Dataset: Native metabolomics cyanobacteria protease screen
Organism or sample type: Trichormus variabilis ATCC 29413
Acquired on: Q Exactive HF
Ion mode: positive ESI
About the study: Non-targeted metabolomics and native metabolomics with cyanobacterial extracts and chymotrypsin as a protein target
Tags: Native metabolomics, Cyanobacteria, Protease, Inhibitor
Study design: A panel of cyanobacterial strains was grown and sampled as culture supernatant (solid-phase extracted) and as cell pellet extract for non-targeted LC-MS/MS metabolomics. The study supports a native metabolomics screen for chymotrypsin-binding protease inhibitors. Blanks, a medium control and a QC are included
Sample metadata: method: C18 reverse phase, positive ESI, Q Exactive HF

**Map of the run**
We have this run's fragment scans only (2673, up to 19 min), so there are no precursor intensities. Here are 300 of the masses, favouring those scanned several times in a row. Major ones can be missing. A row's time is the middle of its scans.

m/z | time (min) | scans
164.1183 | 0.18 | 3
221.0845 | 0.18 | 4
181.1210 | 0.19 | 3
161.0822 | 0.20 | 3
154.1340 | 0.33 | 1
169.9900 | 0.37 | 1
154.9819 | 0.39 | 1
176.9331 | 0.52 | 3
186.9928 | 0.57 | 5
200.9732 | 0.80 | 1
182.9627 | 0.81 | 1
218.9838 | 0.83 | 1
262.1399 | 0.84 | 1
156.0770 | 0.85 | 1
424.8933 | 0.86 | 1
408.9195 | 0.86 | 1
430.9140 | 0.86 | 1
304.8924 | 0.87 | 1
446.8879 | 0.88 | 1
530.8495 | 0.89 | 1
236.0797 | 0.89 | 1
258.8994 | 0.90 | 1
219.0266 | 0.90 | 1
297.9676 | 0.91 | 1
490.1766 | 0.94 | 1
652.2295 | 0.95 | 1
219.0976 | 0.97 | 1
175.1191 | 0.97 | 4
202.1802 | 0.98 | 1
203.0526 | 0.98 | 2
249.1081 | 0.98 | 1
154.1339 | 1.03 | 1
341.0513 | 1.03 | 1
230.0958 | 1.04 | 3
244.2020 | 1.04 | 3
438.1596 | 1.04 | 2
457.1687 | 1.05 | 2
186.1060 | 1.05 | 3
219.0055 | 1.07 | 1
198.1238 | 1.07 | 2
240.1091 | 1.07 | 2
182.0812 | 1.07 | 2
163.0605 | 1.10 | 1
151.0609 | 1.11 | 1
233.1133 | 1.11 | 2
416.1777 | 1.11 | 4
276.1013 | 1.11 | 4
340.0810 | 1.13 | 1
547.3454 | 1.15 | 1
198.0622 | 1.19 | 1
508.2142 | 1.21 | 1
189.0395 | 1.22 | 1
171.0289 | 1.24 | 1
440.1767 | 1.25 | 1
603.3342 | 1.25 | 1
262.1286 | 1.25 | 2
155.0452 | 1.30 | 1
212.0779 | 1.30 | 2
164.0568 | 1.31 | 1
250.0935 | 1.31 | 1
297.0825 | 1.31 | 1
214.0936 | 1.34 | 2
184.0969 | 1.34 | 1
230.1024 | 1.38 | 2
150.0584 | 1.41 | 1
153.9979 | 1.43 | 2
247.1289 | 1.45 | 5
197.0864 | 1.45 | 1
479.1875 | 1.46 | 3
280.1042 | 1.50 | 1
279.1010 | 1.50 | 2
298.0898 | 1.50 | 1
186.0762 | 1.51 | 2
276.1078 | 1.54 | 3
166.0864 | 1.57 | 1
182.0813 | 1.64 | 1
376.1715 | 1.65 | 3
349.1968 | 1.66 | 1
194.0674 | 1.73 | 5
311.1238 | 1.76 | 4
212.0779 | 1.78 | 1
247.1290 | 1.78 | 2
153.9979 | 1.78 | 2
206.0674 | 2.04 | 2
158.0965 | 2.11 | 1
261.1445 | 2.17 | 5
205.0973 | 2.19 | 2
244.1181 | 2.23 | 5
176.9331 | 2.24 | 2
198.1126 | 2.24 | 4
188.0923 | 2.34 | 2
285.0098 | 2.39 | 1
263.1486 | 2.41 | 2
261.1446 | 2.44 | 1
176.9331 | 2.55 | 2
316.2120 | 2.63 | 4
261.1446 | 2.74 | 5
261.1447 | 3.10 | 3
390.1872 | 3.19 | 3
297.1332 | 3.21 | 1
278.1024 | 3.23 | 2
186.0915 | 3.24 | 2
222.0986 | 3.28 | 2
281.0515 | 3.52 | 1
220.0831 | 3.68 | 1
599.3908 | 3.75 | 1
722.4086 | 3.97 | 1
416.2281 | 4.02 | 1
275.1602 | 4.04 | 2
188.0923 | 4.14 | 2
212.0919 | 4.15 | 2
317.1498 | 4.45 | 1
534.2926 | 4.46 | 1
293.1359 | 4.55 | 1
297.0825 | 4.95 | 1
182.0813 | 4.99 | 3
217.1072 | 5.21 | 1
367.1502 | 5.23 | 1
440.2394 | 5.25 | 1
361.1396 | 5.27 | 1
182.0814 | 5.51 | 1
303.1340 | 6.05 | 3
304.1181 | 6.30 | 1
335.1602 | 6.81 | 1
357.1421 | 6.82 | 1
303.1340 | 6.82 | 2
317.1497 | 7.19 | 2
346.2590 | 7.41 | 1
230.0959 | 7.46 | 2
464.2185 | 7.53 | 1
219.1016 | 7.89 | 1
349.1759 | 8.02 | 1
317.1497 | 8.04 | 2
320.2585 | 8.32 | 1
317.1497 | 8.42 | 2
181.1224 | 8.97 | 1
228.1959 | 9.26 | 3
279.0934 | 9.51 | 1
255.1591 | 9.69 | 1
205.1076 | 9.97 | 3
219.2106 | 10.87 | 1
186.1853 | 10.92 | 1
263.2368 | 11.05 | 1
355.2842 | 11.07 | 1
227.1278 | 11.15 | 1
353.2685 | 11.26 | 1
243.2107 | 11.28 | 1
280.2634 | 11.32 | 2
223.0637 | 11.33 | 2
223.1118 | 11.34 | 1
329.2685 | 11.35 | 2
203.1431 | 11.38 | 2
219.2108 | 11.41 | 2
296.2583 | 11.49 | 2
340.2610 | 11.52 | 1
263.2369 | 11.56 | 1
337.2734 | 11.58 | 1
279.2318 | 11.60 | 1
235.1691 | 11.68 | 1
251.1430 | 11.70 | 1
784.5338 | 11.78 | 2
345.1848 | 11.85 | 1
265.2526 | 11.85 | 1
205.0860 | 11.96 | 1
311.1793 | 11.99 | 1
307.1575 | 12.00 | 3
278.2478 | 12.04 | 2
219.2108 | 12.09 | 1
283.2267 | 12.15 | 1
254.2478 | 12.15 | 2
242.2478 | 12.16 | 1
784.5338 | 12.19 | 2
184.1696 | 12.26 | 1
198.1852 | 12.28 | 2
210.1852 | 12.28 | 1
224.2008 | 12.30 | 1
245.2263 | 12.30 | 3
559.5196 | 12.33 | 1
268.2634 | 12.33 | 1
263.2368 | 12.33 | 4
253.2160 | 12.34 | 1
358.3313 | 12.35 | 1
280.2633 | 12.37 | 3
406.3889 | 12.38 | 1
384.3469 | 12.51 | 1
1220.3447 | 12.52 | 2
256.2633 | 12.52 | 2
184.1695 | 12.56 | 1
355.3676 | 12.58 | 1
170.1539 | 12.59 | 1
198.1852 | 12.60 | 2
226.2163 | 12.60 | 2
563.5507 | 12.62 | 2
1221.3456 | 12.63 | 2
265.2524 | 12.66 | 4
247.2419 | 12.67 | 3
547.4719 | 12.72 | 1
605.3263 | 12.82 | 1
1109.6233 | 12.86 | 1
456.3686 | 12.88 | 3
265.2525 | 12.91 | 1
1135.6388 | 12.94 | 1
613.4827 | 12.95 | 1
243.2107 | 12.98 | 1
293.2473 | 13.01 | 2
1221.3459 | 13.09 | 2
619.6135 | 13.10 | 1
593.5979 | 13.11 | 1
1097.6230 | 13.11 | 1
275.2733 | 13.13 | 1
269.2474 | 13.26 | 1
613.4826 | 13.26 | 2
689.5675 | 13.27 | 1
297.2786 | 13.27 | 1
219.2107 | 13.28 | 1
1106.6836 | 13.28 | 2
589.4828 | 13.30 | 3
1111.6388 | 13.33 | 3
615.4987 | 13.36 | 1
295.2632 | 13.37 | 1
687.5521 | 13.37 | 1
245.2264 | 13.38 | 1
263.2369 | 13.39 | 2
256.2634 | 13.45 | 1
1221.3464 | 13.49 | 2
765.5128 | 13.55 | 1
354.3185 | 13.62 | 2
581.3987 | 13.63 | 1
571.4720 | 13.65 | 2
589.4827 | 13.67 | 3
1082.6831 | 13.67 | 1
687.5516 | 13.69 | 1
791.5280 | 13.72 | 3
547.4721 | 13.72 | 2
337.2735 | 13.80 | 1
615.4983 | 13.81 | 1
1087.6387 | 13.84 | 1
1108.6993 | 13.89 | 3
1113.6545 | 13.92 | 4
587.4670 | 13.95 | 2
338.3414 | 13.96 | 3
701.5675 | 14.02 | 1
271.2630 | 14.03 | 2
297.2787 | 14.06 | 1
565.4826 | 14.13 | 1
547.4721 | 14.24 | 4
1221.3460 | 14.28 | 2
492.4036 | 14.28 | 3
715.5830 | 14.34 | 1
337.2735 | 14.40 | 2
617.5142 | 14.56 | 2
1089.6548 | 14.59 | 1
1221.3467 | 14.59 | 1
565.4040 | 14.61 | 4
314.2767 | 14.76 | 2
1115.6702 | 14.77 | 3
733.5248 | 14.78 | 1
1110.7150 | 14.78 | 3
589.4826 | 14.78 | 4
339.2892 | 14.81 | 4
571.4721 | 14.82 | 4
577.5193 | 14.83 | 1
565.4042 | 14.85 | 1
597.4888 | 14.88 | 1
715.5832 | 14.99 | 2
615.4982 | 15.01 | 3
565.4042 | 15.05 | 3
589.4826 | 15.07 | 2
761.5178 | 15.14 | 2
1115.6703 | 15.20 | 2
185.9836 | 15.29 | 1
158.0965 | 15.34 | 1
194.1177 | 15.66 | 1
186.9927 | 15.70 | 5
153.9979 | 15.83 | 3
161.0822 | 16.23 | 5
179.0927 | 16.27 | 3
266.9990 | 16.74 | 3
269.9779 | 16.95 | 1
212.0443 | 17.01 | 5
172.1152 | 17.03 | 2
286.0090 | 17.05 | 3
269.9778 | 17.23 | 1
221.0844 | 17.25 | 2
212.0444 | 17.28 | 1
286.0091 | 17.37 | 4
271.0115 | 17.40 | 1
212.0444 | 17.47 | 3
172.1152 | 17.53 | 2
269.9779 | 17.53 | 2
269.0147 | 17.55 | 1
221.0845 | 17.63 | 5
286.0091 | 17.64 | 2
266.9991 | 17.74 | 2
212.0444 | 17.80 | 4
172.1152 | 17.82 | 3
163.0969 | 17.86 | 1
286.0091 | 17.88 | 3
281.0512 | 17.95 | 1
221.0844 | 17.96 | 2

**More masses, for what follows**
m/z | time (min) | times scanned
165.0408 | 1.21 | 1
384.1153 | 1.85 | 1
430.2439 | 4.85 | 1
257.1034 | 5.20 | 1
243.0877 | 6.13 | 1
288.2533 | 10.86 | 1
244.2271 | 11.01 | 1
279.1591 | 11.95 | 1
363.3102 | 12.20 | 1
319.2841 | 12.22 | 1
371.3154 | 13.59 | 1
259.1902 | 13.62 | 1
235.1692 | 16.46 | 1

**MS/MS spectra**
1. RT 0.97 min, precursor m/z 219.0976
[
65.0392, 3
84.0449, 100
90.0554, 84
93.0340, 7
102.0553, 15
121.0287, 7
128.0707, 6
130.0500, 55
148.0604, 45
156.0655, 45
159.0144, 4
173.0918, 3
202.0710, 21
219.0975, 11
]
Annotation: [M+H]+ of C8H14N2O5; best candidate, uncertain: CC(NC(=O)CCC(N)C(=O)O)C(=O)O. (p = 0.65). Class: Carboxylic acids and derivatives.
Peak assignments:
  m/z 219.0975 precursor
  m/z 202.0710 C8H12NO5+ (NH3 lost)
  m/z 156.0655 C7H10NO3+ (CH5NO2 lost)
  m/z 148.0604 C5H10NO4+ (C3H5NO lost)
  m/z 130.0500 C5H8NO3+ (C3H7NO2 lost)
  m/z 128.0707 C6H10NO2+ (C2H5NO3 lost)
  m/z 121.0287 C7H5O2+
  m/z 102.0553 C4H8NO2+
  m/z 93.0340 C6H5O+
  m/z 90.0554 C3H8NO2+
  m/z 84.0449 C4H6NO+
Chance of each structure for C8H14N2O5 [M+H]+:
  CC(NC(=O)CCC(N)C(=O)O)C(=O)O, p=0.65
  not listed, p=0.35

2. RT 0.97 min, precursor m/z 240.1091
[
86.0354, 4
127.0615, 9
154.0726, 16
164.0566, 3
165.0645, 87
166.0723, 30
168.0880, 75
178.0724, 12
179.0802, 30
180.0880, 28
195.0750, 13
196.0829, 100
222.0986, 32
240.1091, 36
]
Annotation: Neutral formula C9H13N5O3 ([M+H]+); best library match Dihydrobiopterin, SMILES CC(O)C(O)C1=Nc2c([nH]c(N)nc2=O)NC1. Compound class: Organoheterocyclic compounds / Pteridines and derivatives.
Peak assignments:
  m/z 240.1091 precursor
  m/z 222.0986 C9H12N5O2+ (H2O lost)
  m/z 196.0829 C7H10N5O2+ (C2H4O lost)
  m/z 195.0750 C7H9N5O2+•
  m/z 180.0880 C7H10N5O+ (C2H4O2 lost)
  m/z 179.0802 C7H9N5O+•
  m/z 178.0724 C7H8N5O+ (C2H6O2 lost)
  m/z 168.0880 C6H10N5O+ (C3H4O2 lost)
  m/z 166.0723 C6H8N5O+ (C3H6O2 lost)
  m/z 165.0645 C6H7N5O+•
  m/z 164.0566 C6H6N5O+ (C3H8O2 lost)
  m/z 154.0726 C5H8N5O+ (C4H6O2 lost)
  m/z 127.0615 C4H7N4O+

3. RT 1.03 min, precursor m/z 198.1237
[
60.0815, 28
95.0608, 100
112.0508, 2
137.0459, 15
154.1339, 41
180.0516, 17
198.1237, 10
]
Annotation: [M+H]+ of C9H15N3O2; best candidate, uncertain: Hercynine, C[N+](C)(C)C(Cc1cnc[nH]1)C(=O)[O-]. (p = 0.69). Class: Carboxylic acids and derivatives.
Peak assignments:
  m/z 198.1237 precursor
  m/z 154.1339 C8H16N3+ (CO2 lost)
  m/z 95.0608 C5H7N2+
  m/z 60.0815 C3H10N+
Chance of each structure for C9H15N3O2 [M+H]+:
  Hercynine, C[N+](C)(C)C(Cc1cnc[nH]1)C(=O)[O-], p=0.69
  not listed, p=0.31

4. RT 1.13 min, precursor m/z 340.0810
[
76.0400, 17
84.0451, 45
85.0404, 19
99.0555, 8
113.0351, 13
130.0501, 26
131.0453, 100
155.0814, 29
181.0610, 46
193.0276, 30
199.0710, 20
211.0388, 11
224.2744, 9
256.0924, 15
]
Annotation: Likely NC(CCC(=O)NC(CS(=O)O)C(=O)NCC(=O)O)C(=O)O or a close isomer (C10H17N3O8S, [M+H]+). (p = 0.74). Class: Carboxylic acids and derivatives.
Peak assignments:
  m/z 211.0388 C5H11N2O5S+
  m/z 199.0710 C8H11N2O4+
  m/z 193.0276 C5H9N2O4S+
  m/z 181.0610 C8H9N2O3+
  m/z 155.0814 C7H11N2O2+
  m/z 131.0453 C4H7N2O3+
  m/z 130.0501 C5H8NO3+
  m/z 113.0351 C4H5N2O2+
  m/z 99.0555 C4H7N2O+
  m/z 85.0404 C3H5N2O+
  m/z 84.0451 C4H6NO+
  m/z 76.0400 C2H6NO2+

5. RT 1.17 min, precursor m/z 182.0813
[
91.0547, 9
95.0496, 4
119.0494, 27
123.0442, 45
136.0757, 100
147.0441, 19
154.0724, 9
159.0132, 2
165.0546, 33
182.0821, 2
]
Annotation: [M+H]+ of Tyrosine (C9H11NO3); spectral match. NC(Cc1ccc(O)cc1)C(=O)O. Class: Carboxylic acids and derivatives.
Peak assignments:
  m/z 182.0821 precursor
  m/z 165.0546 C9H9O3+ (NH3 lost)
  m/z 147.0441 C9H7O2+ (H2O + NH3 lost)
  m/z 136.0757 C8H10NO+ (CH2O2 lost)
  m/z 123.0442 C7H7O2+ (C2H5NO lost)
  m/z 119.0494 C8H7O+ (CH5NO2 lost)
  m/z 95.0496 C6H7O+ (C3H5NO2 lost)
  m/z 91.0547 C7H7+ (C2H5NO3 lost)

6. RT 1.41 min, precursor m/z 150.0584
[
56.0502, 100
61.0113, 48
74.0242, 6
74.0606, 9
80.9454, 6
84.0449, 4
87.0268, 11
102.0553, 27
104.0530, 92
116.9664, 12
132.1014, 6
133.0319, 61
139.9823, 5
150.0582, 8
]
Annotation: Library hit: Methionine; C5H11NO2S; [M+H]+; CSCCC(N)C(=O)O. (Organic acids and derivatives > Carboxylic acids and derivatives).
Peak assignments:
  m/z 150.0582 precursor
  m/z 133.0319 C5H9O2S+ (NH3 lost)
  m/z 104.0530 C4H10NS+ (CH2O2 lost)
  m/z 102.0553 C4H8NO2+ (CH4S lost)
  m/z 87.0268 C4H7S+ (CH5NO2 lost)
  m/z 84.0449 C4H6NO+
  m/z 74.0606 C3H8NO+ (C2H4OS lost)
  m/z 74.0242 C2H4NO2+ (C3H8S lost)
  m/z 61.0113 C2H5S+ (C3H7NO2 lost)
  m/z 56.0502 C3H6N+ (C2H6O2S lost)

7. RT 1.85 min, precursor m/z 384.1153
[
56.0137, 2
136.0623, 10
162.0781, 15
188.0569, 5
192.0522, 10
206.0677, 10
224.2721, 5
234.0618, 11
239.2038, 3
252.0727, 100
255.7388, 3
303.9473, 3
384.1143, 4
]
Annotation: S-N6-succinyladenosine, C14H17N5O8, [M+H]+, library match (level 2). SMILES O=C(O)CC(Nc1ncnc2c1ncn2C1OC(CO)C(O)C1O)C(=O)O. Belongs to Purine nucleosides.
Peak assignments:
  m/z 384.1143 precursor
  m/z 234.0618 C8H12NO7+
  m/z 206.0677 C8H8N5O2+
  m/z 192.0522 C7H6N5O2+
  m/z 162.0781 C7H8N5+
  m/z 136.0623 C5H6N5+ protonated adenine

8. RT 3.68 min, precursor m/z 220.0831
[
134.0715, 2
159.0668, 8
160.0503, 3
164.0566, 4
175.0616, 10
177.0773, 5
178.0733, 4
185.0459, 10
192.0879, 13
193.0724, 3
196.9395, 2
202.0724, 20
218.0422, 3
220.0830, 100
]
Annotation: C9H9N5O2, [M+H]+, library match (level 2). SMILES c1(N)nc(=O)c2nc(C(=O)CC)cnc2[nH]1.
Peak assignments:
  m/z 220.0830 precursor
  m/z 202.0724 C9H8N5O+ (H2O lost)
  m/z 193.0724 C8H9N4O2+ (HCN lost)
  m/z 192.0879 C8H10N5O+ (CO lost)
  m/z 185.0459 C9H5N4O+ (H2O + NH3 lost)
  m/z 178.0733 C7H8N5O+ (C2H2O lost)
  m/z 177.0773 C8H9N4O+ (HNCO lost)
  m/z 175.0616 C8H7N4O+ (CH3NO lost)
  m/z 164.0566 C6H6N5O+ (C3H4O lost)
  m/z 160.0503 C8H6N3O+ (CH4N2O lost)
  m/z 159.0668 C8H7N4+ (CH3NO2 lost)
  m/z 134.0715 C7H8N3+ (C2H2N2O2 lost)

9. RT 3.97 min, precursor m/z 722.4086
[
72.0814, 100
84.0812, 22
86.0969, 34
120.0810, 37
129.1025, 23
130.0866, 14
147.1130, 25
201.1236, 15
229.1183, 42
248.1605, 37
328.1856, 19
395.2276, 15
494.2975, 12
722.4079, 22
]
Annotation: Tentatively CC(C)CC(NC(=O)C(CC(=O)O)NC(=O)C(NC(=O)C(N)C(C)C)C(C)O)C(=O)NC(Cc1ccccc1)C(=O)NC(CCCCN)C(=O)O or a related isomer (C34H55N7O10, [M+H]+). (p = 0.52).
Peak assignments:
  m/z 722.4079 precursor
  m/z 248.1605 C10H22N3O4+
  m/z 229.1183 C10H17N2O4+
  m/z 201.1236 C9H17N2O3+
  m/z 147.1130 C6H15N2O2+
  m/z 130.0866 C6H12NO2+
  m/z 129.1025 C6H13N2O+
  m/z 120.0810 C8H10N+
  m/z 86.0969 C5H12N+
  m/z 84.0812 C5H10N+
  m/z 72.0814 C4H10N+

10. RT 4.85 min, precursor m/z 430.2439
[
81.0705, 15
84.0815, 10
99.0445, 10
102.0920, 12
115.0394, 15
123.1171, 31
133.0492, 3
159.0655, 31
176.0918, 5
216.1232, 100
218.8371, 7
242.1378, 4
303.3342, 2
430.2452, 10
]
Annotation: [M+H]+ of C21H35NO8, probably COC(=O)CCC(=O)OCCN1C(C)(C)CC(OC(=O)CCC(=O)OC)CC1(C)C. (p = 0.77). Class: Carboxylic acids and derivatives.
Peak assignments:
  m/z 430.2452 precursor
  m/z 216.1232 C10H18NO4+
  m/z 176.0918 C7H14NO4+
  m/z 159.0655 C7H11O4+
  m/z 123.1171 C9H15+
  m/z 115.0394 C5H7O3+
  m/z 102.0920 C5H12NO+
  m/z 99.0445 C5H7O2+
  m/z 84.0815 C5H10N+ tetrahydropyridinium (piperidine type)
  m/z 81.0705 C6H9+
Chance of each structure for C21H35NO8 [M+H]+:
  COC(=O)CCC(=O)OCCN1C(C)(C)CC(OC(=O)CCC(=O)OC)CC1(C)C, p=0.77
  not listed, p=0.23

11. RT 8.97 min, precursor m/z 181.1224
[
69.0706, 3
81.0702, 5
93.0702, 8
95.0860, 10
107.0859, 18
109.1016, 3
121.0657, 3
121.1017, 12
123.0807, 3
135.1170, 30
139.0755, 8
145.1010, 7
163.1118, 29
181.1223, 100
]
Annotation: Putatively Dihydroactinidiolide (C11H16O2, [M+H]+): CC1(C)CCCC2(C)OC(=O)C=C12. Belongs to Organoheterocyclic compounds / Benzofurans.
Peak assignments:
  m/z 181.1223 precursor
  m/z 163.1118 C11H15O+ (H2O lost)
  m/z 145.1010 C11H13+ (2 H2O lost)
  m/z 139.0755 C8H11O2+ (C3H6 lost)
  m/z 135.1170 C10H15+ (CH2O2 lost)
  m/z 123.0807 C8H11O+ (C3H6O lost)
  m/z 121.1017 C9H13+ (C2H4O2 lost)
  m/z 121.0657 C8H9O+ (C3H8O lost)
  m/z 109.1016 C8H13+ (C3H4O2 lost)
  m/z 107.0859 C8H11+ (C3H6O2 lost)
  m/z 95.0860 C7H11+ (C4H6O2 lost)
  m/z 93.0702 C7H9+ (C4H8O2 lost)
  m/z 81.0702 C6H9+
  m/z 69.0706 C5H9+

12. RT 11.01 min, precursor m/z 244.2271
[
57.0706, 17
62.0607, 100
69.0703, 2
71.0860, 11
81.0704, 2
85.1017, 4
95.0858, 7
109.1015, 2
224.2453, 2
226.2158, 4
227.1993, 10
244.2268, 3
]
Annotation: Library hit: N-lauroylethanolamine; C14H29NO2; [M+H]+; CCCCCCCCCCCC(=O)NCCO. Chain isomers are possible. Belongs to Organic nitrogen compounds > Organonitrogen compounds.
Peak assignments:
  m/z 244.2268 precursor
  m/z 109.1015 C8H13+
  m/z 95.0858 C7H11+
  m/z 81.0704 C6H9+
  m/z 71.0860 C5H11+
  m/z 62.0607 C2H8NO+
  m/z 57.0706 C4H9+

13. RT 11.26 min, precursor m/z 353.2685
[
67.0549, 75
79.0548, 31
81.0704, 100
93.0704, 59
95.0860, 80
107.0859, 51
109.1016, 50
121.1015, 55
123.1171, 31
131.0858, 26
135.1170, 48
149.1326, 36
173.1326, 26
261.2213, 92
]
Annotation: Tentatively the lipid MG 18:3 (C21H36O4, [M+H]+). (p = 0.57).
Peak assignments:
  m/z 261.2213 C18H29O+ (C3H8O3 lost)
  m/z 173.1326 C13H17+
  m/z 149.1326 C11H17+
  m/z 135.1170 C10H15+
  m/z 131.0858 C10H11+
  m/z 123.1171 C9H15+
  m/z 121.1015 C9H13+
  m/z 109.1016 C8H13+
  m/z 107.0859 C8H11+
  m/z 95.0860 C7H11+
  m/z 93.0704 C7H9+
  m/z 81.0704 C6H9+
  m/z 79.0548 C6H7+
  m/z 67.0549 C5H7+

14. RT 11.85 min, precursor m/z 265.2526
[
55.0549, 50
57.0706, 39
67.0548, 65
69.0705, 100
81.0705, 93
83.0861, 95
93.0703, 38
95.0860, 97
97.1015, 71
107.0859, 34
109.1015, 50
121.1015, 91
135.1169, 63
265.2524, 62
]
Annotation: C18H34O2, seen as [M+H-H2O]+: FA 18:1. Class: fatty acid.
Peak assignments:
  m/z 265.2524 precursor
  m/z 135.1169 C10H15+
  m/z 121.1015 C9H13+
  m/z 109.1015 C8H13+
  m/z 107.0859 C8H11+
  m/z 97.1015 C7H13+
  m/z 95.0860 C7H11+
  m/z 93.0703 C7H9+
  m/z 83.0861 C6H11+
  m/z 81.0705 C6H9+
  m/z 69.0705 C5H9+
  m/z 67.0548 C5H7+
  m/z 57.0706 C4H9+
  m/z 55.0549 C4H7+

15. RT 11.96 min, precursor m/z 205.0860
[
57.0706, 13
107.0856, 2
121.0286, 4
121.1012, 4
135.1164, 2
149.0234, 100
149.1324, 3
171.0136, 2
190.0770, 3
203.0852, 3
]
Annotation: [M+H-H2O]+ of C12H14O4; best candidate, uncertain: Monobutyl phthalate, CCCCOC(=O)c1ccccc1C(=O)O. (p = 0.55). Class: Benzene and substituted derivatives.
Peak assignments:
  m/z 149.0234 C8H5O3+ (C4H8 lost)
  m/z 121.0286 C7H5O2+ (C5H8O lost)
  m/z 57.0706 C4H9+
Chance of each structure for C12H14O4 [M+H-H2O]+:
  Monobutyl phthalate, CCCCOC(=O)c1ccccc1C(=O)O, p=0.55
  not listed, p=0.45

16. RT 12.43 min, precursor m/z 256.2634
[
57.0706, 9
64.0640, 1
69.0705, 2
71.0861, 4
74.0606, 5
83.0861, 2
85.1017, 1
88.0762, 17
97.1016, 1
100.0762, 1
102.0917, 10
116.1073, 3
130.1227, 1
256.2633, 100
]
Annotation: Palmitamide, C16H33NO, [M+H]+, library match (level 2). SMILES C(CCCCCCCC)CCCCCCC(N)=O Chain, branch and double-bond positions are not determined. Compound class: Fatty Acyls.
Peak assignments:
  m/z 256.2633 precursor
  m/z 130.1227 C7H16NO+
  m/z 116.1073 C6H14NO+
  m/z 102.0917 C5H12NO+
  m/z 100.0762 C5H10NO+
  m/z 97.1016 C7H13+
  m/z 88.0762 C4H10NO+
  m/z 85.1017 C6H13+
  m/z 83.0861 C6H11+
  m/z 74.0606 C3H8NO+
  m/z 71.0861 C5H11+
  m/z 69.0705 C5H9+
  m/z 57.0706 C4H9+

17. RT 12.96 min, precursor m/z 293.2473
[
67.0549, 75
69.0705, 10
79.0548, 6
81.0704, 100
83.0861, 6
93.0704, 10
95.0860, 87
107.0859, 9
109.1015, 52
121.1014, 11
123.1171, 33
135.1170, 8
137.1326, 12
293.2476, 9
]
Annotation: Tentatively the lipid FA 18:3 methyl ester (C19H32O2, [M+H]+). (p = 0.84).
Peak assignments:
  m/z 293.2476 precursor
  m/z 137.1326 C10H17+
  m/z 135.1170 C10H15+
  m/z 123.1171 C9H15+
  m/z 121.1014 C9H13+
  m/z 109.1015 C8H13+
  m/z 107.0859 C8H11+
  m/z 95.0860 C7H11+
  m/z 93.0704 C7H9+
  m/z 83.0861 C6H11+
  m/z 81.0704 C6H9+
  m/z 79.0548 C6H7+
  m/z 69.0705 C5H9+
  m/z 67.0549 C5H7+

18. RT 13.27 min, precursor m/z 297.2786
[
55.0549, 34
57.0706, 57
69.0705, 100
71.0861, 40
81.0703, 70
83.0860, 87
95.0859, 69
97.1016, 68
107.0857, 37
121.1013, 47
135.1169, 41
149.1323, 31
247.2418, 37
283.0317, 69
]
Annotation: Tentatively the lipid FA 18:1 methyl ester (C19H36O2, [M+H]+). (p = 0.63).
Peak assignments:
  m/z 247.2418 C18H31+
  m/z 149.1323 C11H17+
  m/z 135.1169 C10H15+
  m/z 121.1013 C9H13+
  m/z 107.0857 C8H11+
  m/z 97.1016 C7H13+
  m/z 95.0859 C7H11+
  m/z 83.0860 C6H11+
  m/z 81.0703 C6H9+
  m/z 71.0861 C5H11+
  m/z 69.0705 C5H9+
  m/z 57.0706 C4H9+
  m/z 55.0549 C4H7+

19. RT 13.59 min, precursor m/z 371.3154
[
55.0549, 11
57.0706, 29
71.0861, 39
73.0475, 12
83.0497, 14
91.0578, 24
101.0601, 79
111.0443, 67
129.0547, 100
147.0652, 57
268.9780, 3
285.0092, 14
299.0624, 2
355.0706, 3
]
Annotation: Putatively Di(2-ethylhexyl) adipate (C22H42O4, [M+H]+): CCCCC(CC)COC(=O)CCCCC(=O)OCC(CC)CCCC. Class: Lipids and lipid-like molecules / Fatty Acyls.
Peak assignments:
  m/z 147.0652 C6H11O4+
  m/z 129.0547 C6H9O3+
  m/z 111.0443 C6H7O2+
  m/z 101.0601 C5H9O2+
  m/z 83.0497 C5H7O+
  m/z 71.0861 C5H11+
  m/z 57.0706 C4H9+
  m/z 55.0549 C4H7+

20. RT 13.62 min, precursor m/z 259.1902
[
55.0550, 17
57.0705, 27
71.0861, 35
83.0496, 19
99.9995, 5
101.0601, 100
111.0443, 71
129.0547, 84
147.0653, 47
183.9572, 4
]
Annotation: Likely Mono(2-ethylhexyl) adipate, CCCCC(CC)COC(=O)CCCCC(=O)O or a close isomer (C14H26O4, [M+H]+). (p = 0.83). Class: Fatty Acyls.
Peak assignments:
  m/z 147.0653 C6H11O4+
  m/z 129.0547 C6H9O3+
  m/z 111.0443 C6H7O2+
  m/z 101.0601 C5H9O2+
  m/z 83.0496 C5H7O+
  m/z 71.0861 C5H11+
  m/z 57.0705 C4H9+
  m/z 55.0550 C4H7+
Chance of each structure for C14H26O4 [M+H]+:
  Mono(2-ethylhexyl) adipate, CCCCC(CC)COC(=O)CCCCC(=O)O, p=0.40
  Diisobutyl adipate, CC(C)COC(=O)CCCCC(=O)OCC(C)C, p=0.04
  not listed, p=0.56

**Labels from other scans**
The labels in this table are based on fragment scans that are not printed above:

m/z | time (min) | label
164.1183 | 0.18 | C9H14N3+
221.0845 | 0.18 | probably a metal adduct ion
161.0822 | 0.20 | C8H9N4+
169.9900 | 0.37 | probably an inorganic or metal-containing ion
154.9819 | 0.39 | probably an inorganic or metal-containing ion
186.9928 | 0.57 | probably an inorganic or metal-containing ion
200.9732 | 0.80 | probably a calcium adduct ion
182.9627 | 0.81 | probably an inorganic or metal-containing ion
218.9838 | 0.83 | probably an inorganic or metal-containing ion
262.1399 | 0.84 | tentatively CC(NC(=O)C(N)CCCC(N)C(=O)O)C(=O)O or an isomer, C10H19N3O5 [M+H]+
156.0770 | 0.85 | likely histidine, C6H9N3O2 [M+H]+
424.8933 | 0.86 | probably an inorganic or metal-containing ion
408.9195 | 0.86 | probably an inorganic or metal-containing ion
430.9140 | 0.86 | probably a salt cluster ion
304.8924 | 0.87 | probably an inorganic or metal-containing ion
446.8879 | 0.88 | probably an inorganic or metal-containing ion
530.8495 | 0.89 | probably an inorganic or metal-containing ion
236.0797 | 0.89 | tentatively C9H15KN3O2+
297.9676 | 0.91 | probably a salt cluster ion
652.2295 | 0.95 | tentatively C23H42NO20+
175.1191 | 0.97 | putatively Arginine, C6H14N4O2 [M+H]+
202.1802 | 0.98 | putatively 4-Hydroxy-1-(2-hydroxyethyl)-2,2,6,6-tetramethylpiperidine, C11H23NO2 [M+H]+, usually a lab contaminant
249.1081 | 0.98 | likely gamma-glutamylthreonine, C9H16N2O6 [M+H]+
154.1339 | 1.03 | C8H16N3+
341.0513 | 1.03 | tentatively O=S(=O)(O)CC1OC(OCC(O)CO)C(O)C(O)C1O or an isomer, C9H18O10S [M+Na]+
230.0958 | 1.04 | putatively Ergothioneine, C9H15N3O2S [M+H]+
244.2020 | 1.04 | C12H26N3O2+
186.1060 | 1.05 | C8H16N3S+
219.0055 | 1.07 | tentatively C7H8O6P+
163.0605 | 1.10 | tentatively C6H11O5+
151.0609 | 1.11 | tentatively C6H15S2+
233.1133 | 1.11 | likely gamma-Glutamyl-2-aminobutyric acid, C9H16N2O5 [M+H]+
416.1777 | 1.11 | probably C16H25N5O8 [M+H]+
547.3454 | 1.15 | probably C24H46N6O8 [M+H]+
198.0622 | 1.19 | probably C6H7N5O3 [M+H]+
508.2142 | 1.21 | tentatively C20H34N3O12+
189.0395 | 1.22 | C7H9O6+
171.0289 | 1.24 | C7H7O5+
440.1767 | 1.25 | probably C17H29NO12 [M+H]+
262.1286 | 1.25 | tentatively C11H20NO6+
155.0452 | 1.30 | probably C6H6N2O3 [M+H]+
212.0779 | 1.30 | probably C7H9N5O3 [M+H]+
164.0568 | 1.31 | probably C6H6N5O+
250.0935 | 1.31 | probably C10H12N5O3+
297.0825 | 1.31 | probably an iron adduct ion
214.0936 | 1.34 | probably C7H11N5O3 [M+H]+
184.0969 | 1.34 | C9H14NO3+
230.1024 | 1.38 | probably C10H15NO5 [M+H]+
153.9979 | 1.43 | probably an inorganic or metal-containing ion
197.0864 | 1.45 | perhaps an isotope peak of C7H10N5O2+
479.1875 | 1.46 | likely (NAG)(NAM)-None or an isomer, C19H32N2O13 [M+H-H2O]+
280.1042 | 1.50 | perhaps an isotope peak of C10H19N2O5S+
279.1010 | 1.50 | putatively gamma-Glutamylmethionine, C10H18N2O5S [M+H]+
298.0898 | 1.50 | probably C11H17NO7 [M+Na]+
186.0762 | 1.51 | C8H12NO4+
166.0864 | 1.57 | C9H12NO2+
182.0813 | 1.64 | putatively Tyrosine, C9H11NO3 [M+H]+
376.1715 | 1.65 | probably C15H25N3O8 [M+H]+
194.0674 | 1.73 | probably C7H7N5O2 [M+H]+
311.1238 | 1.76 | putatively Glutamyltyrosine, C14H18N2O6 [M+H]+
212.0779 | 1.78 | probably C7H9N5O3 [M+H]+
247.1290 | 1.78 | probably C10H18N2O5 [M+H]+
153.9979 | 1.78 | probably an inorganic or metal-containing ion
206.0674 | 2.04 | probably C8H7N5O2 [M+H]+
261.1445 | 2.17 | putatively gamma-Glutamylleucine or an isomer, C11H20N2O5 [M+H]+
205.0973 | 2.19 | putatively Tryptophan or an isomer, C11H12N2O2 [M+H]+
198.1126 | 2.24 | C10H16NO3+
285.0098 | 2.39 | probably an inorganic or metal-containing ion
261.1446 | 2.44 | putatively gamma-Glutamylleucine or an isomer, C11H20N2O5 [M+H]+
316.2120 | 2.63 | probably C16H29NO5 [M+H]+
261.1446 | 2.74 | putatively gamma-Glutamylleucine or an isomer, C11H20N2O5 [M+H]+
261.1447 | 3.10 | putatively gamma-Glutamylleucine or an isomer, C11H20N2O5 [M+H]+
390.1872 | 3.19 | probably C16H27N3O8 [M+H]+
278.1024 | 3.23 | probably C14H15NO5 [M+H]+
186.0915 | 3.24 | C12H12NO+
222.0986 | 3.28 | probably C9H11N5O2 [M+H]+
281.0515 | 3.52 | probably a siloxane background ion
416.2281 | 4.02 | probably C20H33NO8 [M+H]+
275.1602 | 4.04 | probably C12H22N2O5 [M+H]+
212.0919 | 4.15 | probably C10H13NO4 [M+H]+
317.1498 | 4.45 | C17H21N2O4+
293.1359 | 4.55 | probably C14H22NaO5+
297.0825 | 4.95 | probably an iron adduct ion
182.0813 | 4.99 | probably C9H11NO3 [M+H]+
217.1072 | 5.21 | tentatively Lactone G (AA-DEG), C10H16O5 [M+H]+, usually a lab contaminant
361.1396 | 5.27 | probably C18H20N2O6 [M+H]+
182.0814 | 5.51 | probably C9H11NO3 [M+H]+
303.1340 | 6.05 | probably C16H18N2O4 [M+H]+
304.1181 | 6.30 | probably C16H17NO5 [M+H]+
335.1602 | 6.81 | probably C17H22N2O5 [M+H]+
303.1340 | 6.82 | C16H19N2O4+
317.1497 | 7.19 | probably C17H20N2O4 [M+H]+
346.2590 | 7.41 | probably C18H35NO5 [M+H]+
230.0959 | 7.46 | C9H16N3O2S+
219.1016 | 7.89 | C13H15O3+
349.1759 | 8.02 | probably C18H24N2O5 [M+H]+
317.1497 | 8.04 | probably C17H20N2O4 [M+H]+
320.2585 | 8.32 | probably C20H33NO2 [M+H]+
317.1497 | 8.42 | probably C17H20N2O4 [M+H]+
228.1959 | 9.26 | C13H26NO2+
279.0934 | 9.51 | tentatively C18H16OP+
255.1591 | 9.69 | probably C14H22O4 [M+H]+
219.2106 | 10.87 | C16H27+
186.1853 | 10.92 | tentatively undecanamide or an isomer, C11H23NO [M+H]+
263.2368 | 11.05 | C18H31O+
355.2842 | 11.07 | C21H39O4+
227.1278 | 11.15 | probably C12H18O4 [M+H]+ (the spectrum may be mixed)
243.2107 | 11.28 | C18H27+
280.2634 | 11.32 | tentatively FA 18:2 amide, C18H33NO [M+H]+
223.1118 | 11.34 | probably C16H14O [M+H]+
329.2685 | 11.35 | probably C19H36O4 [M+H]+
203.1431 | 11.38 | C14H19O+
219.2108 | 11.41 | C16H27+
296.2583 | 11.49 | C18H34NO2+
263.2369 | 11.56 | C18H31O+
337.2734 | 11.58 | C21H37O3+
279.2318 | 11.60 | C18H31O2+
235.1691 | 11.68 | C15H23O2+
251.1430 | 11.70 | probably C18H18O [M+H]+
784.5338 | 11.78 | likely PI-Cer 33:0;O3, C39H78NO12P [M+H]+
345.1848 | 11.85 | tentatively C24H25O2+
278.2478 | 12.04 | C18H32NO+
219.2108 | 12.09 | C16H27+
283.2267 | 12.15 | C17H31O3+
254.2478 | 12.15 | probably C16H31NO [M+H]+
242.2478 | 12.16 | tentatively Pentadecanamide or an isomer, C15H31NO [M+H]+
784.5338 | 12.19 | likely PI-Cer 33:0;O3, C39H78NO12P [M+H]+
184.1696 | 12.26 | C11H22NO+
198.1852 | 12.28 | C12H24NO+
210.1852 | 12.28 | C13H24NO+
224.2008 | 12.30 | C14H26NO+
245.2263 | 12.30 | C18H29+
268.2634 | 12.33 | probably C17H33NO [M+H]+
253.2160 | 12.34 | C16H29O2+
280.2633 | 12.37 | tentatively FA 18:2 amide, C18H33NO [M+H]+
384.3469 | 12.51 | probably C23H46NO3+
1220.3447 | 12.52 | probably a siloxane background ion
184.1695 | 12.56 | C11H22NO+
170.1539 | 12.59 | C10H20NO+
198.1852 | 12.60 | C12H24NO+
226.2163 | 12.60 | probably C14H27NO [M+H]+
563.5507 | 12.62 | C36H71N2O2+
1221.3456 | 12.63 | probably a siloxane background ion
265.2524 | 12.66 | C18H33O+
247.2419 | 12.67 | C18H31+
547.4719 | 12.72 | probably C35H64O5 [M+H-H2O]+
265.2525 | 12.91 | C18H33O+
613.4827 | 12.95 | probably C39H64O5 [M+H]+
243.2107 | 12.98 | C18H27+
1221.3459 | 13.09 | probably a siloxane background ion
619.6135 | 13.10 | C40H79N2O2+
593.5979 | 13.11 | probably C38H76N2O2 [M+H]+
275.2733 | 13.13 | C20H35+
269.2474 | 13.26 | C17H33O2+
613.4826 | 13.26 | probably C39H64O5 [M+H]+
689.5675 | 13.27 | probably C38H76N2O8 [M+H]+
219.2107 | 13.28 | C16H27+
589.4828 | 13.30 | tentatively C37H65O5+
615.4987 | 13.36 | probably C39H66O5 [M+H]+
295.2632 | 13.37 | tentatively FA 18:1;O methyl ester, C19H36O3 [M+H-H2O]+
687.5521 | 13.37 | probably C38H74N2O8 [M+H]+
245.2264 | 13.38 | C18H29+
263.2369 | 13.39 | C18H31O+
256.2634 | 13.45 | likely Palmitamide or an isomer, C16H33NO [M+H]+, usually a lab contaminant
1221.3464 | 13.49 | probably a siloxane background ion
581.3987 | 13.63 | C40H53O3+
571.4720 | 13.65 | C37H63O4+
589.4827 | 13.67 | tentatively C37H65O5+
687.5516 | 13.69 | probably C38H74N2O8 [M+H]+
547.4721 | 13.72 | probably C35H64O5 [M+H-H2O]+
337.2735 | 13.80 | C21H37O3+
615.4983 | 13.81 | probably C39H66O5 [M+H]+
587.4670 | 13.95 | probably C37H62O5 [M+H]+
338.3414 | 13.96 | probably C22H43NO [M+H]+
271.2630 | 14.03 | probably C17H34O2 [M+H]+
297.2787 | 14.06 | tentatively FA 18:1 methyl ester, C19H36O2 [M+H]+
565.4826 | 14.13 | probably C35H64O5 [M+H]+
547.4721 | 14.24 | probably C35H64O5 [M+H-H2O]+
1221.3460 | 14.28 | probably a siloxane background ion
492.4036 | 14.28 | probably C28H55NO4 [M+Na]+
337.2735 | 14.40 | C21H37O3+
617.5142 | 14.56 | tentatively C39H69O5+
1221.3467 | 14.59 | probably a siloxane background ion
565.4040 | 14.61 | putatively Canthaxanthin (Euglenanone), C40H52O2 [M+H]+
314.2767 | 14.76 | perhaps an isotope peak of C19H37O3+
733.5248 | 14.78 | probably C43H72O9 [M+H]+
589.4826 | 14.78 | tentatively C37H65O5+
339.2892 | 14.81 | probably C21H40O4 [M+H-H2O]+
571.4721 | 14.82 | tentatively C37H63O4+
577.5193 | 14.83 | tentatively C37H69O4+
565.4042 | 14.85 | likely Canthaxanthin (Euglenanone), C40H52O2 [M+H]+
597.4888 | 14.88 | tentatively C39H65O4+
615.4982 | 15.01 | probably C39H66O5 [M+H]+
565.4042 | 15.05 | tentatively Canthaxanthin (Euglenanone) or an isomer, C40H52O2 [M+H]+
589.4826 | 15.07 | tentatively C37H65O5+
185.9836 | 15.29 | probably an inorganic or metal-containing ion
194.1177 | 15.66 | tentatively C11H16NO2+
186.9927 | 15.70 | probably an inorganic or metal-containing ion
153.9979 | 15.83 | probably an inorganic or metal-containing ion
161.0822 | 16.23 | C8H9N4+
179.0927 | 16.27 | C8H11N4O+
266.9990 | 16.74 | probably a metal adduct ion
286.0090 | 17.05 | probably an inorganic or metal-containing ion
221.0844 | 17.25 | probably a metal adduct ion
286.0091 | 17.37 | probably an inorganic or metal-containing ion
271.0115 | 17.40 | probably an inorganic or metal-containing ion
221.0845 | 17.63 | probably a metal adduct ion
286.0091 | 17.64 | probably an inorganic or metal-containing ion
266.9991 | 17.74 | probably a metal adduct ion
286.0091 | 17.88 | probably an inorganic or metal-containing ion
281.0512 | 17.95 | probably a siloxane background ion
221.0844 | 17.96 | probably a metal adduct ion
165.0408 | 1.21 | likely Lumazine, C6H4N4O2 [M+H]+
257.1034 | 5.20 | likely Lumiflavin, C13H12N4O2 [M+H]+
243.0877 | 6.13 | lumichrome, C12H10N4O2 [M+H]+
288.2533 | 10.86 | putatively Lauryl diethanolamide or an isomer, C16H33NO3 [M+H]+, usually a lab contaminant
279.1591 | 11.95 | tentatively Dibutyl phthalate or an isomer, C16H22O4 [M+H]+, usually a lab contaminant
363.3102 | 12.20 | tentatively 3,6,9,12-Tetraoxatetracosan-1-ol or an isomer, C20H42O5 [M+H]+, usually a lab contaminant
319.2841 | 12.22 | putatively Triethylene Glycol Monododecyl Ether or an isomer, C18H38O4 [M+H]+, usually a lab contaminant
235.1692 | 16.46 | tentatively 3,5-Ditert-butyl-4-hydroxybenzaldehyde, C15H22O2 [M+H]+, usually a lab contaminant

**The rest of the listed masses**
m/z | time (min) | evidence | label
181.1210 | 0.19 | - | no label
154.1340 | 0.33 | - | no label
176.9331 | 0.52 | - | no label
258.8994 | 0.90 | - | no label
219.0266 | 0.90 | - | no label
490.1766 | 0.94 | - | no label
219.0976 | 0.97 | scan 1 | tentatively CC(NC(=O)CCC(N)C(=O)O)C(=O)O, C8H14N2O5 [M+H]+
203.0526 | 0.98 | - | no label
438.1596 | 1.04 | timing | probably [M+Na]+ of the molecule that gives 416.1777 (C16H25N5O8)
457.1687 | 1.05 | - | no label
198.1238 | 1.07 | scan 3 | tentatively Hercynine, C9H15N3O2 [M+H]+
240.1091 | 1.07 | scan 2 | putatively Dihydrobiopterin, C9H13N5O3 [M+H]+
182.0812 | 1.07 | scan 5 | putatively Tyrosine, C9H11NO3 [M+H]+
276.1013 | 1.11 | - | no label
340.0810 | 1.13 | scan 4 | likely NC(CCC(=O)NC(CS(=O)O)C(=O)NCC(=O)O)C(=O)O or an isomer, C10H17N3O8S [M+H]+
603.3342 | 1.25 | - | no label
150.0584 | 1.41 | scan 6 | putatively Methionine, C5H11NO2S [M+H]+
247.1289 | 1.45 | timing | probably [M+NH4]+ of the molecule that gives 230.1024 (C10H15NO5)
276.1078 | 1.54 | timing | probably [M+H]+ of the molecule that gives 298.0898 (C11H17NO7)
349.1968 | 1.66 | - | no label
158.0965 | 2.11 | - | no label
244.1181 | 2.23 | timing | probably [M+H-NH3]+ of the molecule that gives 261.1445 (putatively gamma-Glutamylleucine or an isomer)
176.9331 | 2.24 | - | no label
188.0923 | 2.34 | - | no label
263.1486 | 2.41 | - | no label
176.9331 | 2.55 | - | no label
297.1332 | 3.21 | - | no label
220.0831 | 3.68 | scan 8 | putatively CCC(=O)c1cnc2[nH]c(N)nc(=O)c2n1, C9H9N5O2 [M+H]+
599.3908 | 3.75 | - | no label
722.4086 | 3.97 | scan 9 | tentatively CC(C)CC(NC(=O)C(CC(=O)O)NC(=O)C(NC(=O)C(N)C(C)C)C(C)O)C(=O)NC(Cc1ccccc1)C(=O)NC(CCCCN)C(=O)O or an isomer, C34H55N7O10 [M+H]+
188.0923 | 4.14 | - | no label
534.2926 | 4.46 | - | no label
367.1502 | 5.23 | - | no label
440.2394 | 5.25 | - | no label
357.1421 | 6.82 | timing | probably [M+Na]+ of the molecule that gives 335.1602 (C17H22N2O5)
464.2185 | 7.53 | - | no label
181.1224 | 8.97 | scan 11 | putatively Dihydroactinidiolide, C11H16O2 [M+H]+
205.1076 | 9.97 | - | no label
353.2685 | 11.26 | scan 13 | tentatively MG 18:3, C21H36O4 [M+H]+
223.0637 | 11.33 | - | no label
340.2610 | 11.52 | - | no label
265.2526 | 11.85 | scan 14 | putatively FA 18:1, C18H34O2 [M+H-H2O]+
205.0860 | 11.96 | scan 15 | tentatively Monobutyl phthalate, C12H14O4 [M+H-H2O]+, usually a lab contaminant
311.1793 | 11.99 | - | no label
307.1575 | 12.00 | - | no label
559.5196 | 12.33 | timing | probably [2M+H]+ of the molecule that gives 280.2633 (tentatively FA 18:2 amide)
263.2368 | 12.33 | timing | probably [M+H-NH3]+ of the molecule that gives 280.2633 (tentatively FA 18:2 amide)
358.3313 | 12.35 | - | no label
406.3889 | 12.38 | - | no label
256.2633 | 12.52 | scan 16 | putatively Palmitamide or an isomer, C16H33NO [M+H]+, usually a lab contaminant
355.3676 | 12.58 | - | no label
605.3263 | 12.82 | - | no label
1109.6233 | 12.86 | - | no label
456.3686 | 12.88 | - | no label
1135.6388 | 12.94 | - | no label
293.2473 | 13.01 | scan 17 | tentatively FA 18:3 methyl ester, C19H32O2 [M+H]+
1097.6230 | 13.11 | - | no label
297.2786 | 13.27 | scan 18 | tentatively FA 18:1 methyl ester, C19H36O2 [M+H]+
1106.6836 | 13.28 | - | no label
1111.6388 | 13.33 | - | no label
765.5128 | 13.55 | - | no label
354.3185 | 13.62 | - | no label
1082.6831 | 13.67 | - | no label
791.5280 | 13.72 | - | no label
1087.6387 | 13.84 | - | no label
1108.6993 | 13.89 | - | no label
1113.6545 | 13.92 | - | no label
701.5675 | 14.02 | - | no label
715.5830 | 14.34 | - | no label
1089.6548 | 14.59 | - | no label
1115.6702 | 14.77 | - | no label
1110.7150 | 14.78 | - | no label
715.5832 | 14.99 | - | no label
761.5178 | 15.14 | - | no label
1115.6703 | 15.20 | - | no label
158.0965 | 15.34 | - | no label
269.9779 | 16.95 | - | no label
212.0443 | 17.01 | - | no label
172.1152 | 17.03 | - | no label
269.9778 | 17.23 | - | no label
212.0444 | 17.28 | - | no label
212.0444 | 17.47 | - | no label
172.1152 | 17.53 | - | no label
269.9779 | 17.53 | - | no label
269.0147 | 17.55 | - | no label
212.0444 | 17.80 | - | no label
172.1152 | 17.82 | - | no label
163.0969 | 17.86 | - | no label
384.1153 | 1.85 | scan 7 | putatively S-N6-succinyladenosine, C14H17N5O8 [M+H]+
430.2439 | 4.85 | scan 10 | likely COC(=O)CCC(=O)OCCN1C(C)(C)CC(OC(=O)CCC(=O)OC)CC1(C)C, C21H35NO8 [M+H]+, usually a lab contaminant
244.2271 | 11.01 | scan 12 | putatively N-lauroylethanolamine or an isomer, C14H29NO2 [M+H]+
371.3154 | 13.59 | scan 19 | putatively Di(2-ethylhexyl) adipate, C22H42O4 [M+H]+, usually a lab contaminant
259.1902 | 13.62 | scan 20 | likely Mono(2-ethylhexyl) adipate or an isomer, C14H26O4 [M+H]+, usually a lab contaminant

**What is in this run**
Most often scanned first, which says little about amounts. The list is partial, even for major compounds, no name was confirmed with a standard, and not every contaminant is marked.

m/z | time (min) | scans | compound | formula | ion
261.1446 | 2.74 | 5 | putatively gamma-Glutamylleucine or an isomer | C11H20N2O5 | [M+H]+
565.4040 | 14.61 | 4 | putatively Canthaxanthin (Euglenanone) | C40H52O2 | [M+H]+
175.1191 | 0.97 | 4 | putatively Arginine | C6H14N4O2 | [M+H]+
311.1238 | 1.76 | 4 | putatively Glutamyltyrosine | C14H18N2O6 | [M+H]+
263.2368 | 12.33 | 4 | tentatively FA 18:2 amide | C18H33NO | probably [M+H-NH3]+
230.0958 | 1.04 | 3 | putatively Ergothioneine | C9H15N3O2S | [M+H]+
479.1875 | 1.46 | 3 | likely (NAG)(NAM)-None or an isomer | C19H32N2O13 | [M+H-H2O]+
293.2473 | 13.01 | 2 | tentatively FA 18:3 methyl ester | C19H32O2 | [M+H]+
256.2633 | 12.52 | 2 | putatively Palmitamide or an isomer, usually a lab contaminant | C16H33NO | [M+H]+
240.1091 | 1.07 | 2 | putatively Dihydrobiopterin | C9H13N5O3 | [M+H]+
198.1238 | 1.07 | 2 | tentatively Hercynine | C9H15N3O2 | [M+H]+
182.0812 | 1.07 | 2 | putatively Tyrosine | C9H11NO3 | [M+H]+
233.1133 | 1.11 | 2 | likely gamma-Glutamyl-2-aminobutyric acid | C9H16N2O5 | [M+H]+
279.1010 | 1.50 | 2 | putatively gamma-Glutamylmethionine | C10H18N2O5S | [M+H]+
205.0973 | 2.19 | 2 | putatively Tryptophan or an isomer | C11H12N2O2 | [M+H]+
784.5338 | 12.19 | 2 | likely PI-Cer 33:0;O3 | C39H78NO12P | [M+H]+
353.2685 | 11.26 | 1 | tentatively MG 18:3 | C21H36O4 | [M+H]+
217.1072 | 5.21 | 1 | tentatively Lactone G (AA-DEG), usually a lab contaminant | C10H16O5 | [M+H]+
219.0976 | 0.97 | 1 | tentatively CC(NC(=O)CCC(N)C(=O)O)C(=O)O | C8H14N2O5 | [M+H]+
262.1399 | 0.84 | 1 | tentatively CC(NC(=O)C(N)CCCC(N)C(=O)O)C(=O)O or an isomer | C10H19N3O5 | [M+H]+
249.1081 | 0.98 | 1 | likely gamma-glutamylthreonine | C9H16N2O6 | [M+H]+
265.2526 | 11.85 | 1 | putatively FA 18:1 | C18H34O2 | [M+H-H2O]+
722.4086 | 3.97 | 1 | tentatively CC(C)CC(NC(=O)C(CC(=O)O)NC(=O)C(NC(=O)C(N)C(C)C)C(C)O)C(=O)NC(Cc1ccccc1)C(=O)NC(CCCCN)C(=O)O or an isomer | C34H55N7O10 | [M+H]+
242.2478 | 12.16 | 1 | tentatively Pentadecanamide or an isomer | C15H31NO | [M+H]+
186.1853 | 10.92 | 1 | tentatively undecanamide or an isomer | C11H23NO | [M+H]+
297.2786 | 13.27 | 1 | tentatively FA 18:1 methyl ester | C19H36O2 | [M+H]+
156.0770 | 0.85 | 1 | likely histidine | C6H9N3O2 | [M+H]+
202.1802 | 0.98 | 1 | putatively 4-Hydroxy-1-(2-hydroxyethyl)-2,2,6,6-tetramethylpiperidine, usually a lab contaminant | C11H23NO2 | [M+H]+
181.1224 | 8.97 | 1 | putatively Dihydroactinidiolide | C11H16O2 | [M+H]+
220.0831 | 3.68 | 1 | putatively CCC(=O)c1cnc2[nH]c(N)nc(=O)c2n1 | C9H9N5O2 | [M+H]+
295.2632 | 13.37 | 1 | tentatively FA 18:1;O methyl ester | C19H36O3 | [M+H-H2O]+
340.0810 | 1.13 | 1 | likely NC(CCC(=O)NC(CS(=O)O)C(=O)NCC(=O)O)C(=O)O or an isomer | C10H17N3O8S | [M+H]+
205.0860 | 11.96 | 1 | tentatively Monobutyl phthalate, usually a lab contaminant | C12H14O4 | [M+H-H2O]+
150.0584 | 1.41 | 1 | putatively Methionine | C5H11NO2S | [M+H]+
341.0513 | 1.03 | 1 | tentatively O=S(=O)(O)CC1OC(OCC(O)CO)C(O)C(O)C1O or an isomer | C9H18O10S | [M+Na]+
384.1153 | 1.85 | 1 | putatively S-N6-succinyladenosine | C14H17N5O8 | [M+H]+
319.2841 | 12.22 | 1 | putatively Triethylene Glycol Monododecyl Ether or an isomer, usually a lab contaminant | C18H38O4 | [M+H]+
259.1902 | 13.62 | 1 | likely Mono(2-ethylhexyl) adipate or an isomer, usually a lab contaminant | C14H26O4 | [M+H]+
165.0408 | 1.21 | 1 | likely Lumazine | C6H4N4O2 | [M+H]+
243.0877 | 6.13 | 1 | lumichrome | C12H10N4O2 | [M+H]+
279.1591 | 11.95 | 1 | tentatively Dibutyl phthalate or an isomer, usually a lab contaminant | C16H22O4 | [M+H]+
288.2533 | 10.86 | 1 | putatively Lauryl diethanolamide or an isomer, usually a lab contaminant | C16H33NO3 | [M+H]+
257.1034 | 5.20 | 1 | likely Lumiflavin | C13H12N4O2 | [M+H]+
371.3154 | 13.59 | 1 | putatively Di(2-ethylhexyl) adipate, usually a lab contaminant | C22H42O4 | [M+H]+
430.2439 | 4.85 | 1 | likely COC(=O)CCC(=O)OCCN1C(C)(C)CC(OC(=O)CCC(=O)OC)CC1(C)C, usually a lab contaminant | C21H35NO8 | [M+H]+
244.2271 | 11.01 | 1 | putatively N-lauroylethanolamine or an isomer | C14H29NO2 | [M+H]+
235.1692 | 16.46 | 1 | tentatively 3,5-Ditert-butyl-4-hydroxybenzaldehyde, usually a lab contaminant | C15H22O2 | [M+H]+
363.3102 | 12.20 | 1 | tentatively 3,6,9,12-Tetraoxatetracosan-1-ol or an isomer, usually a lab contaminant | C20H42O5 | [M+H]+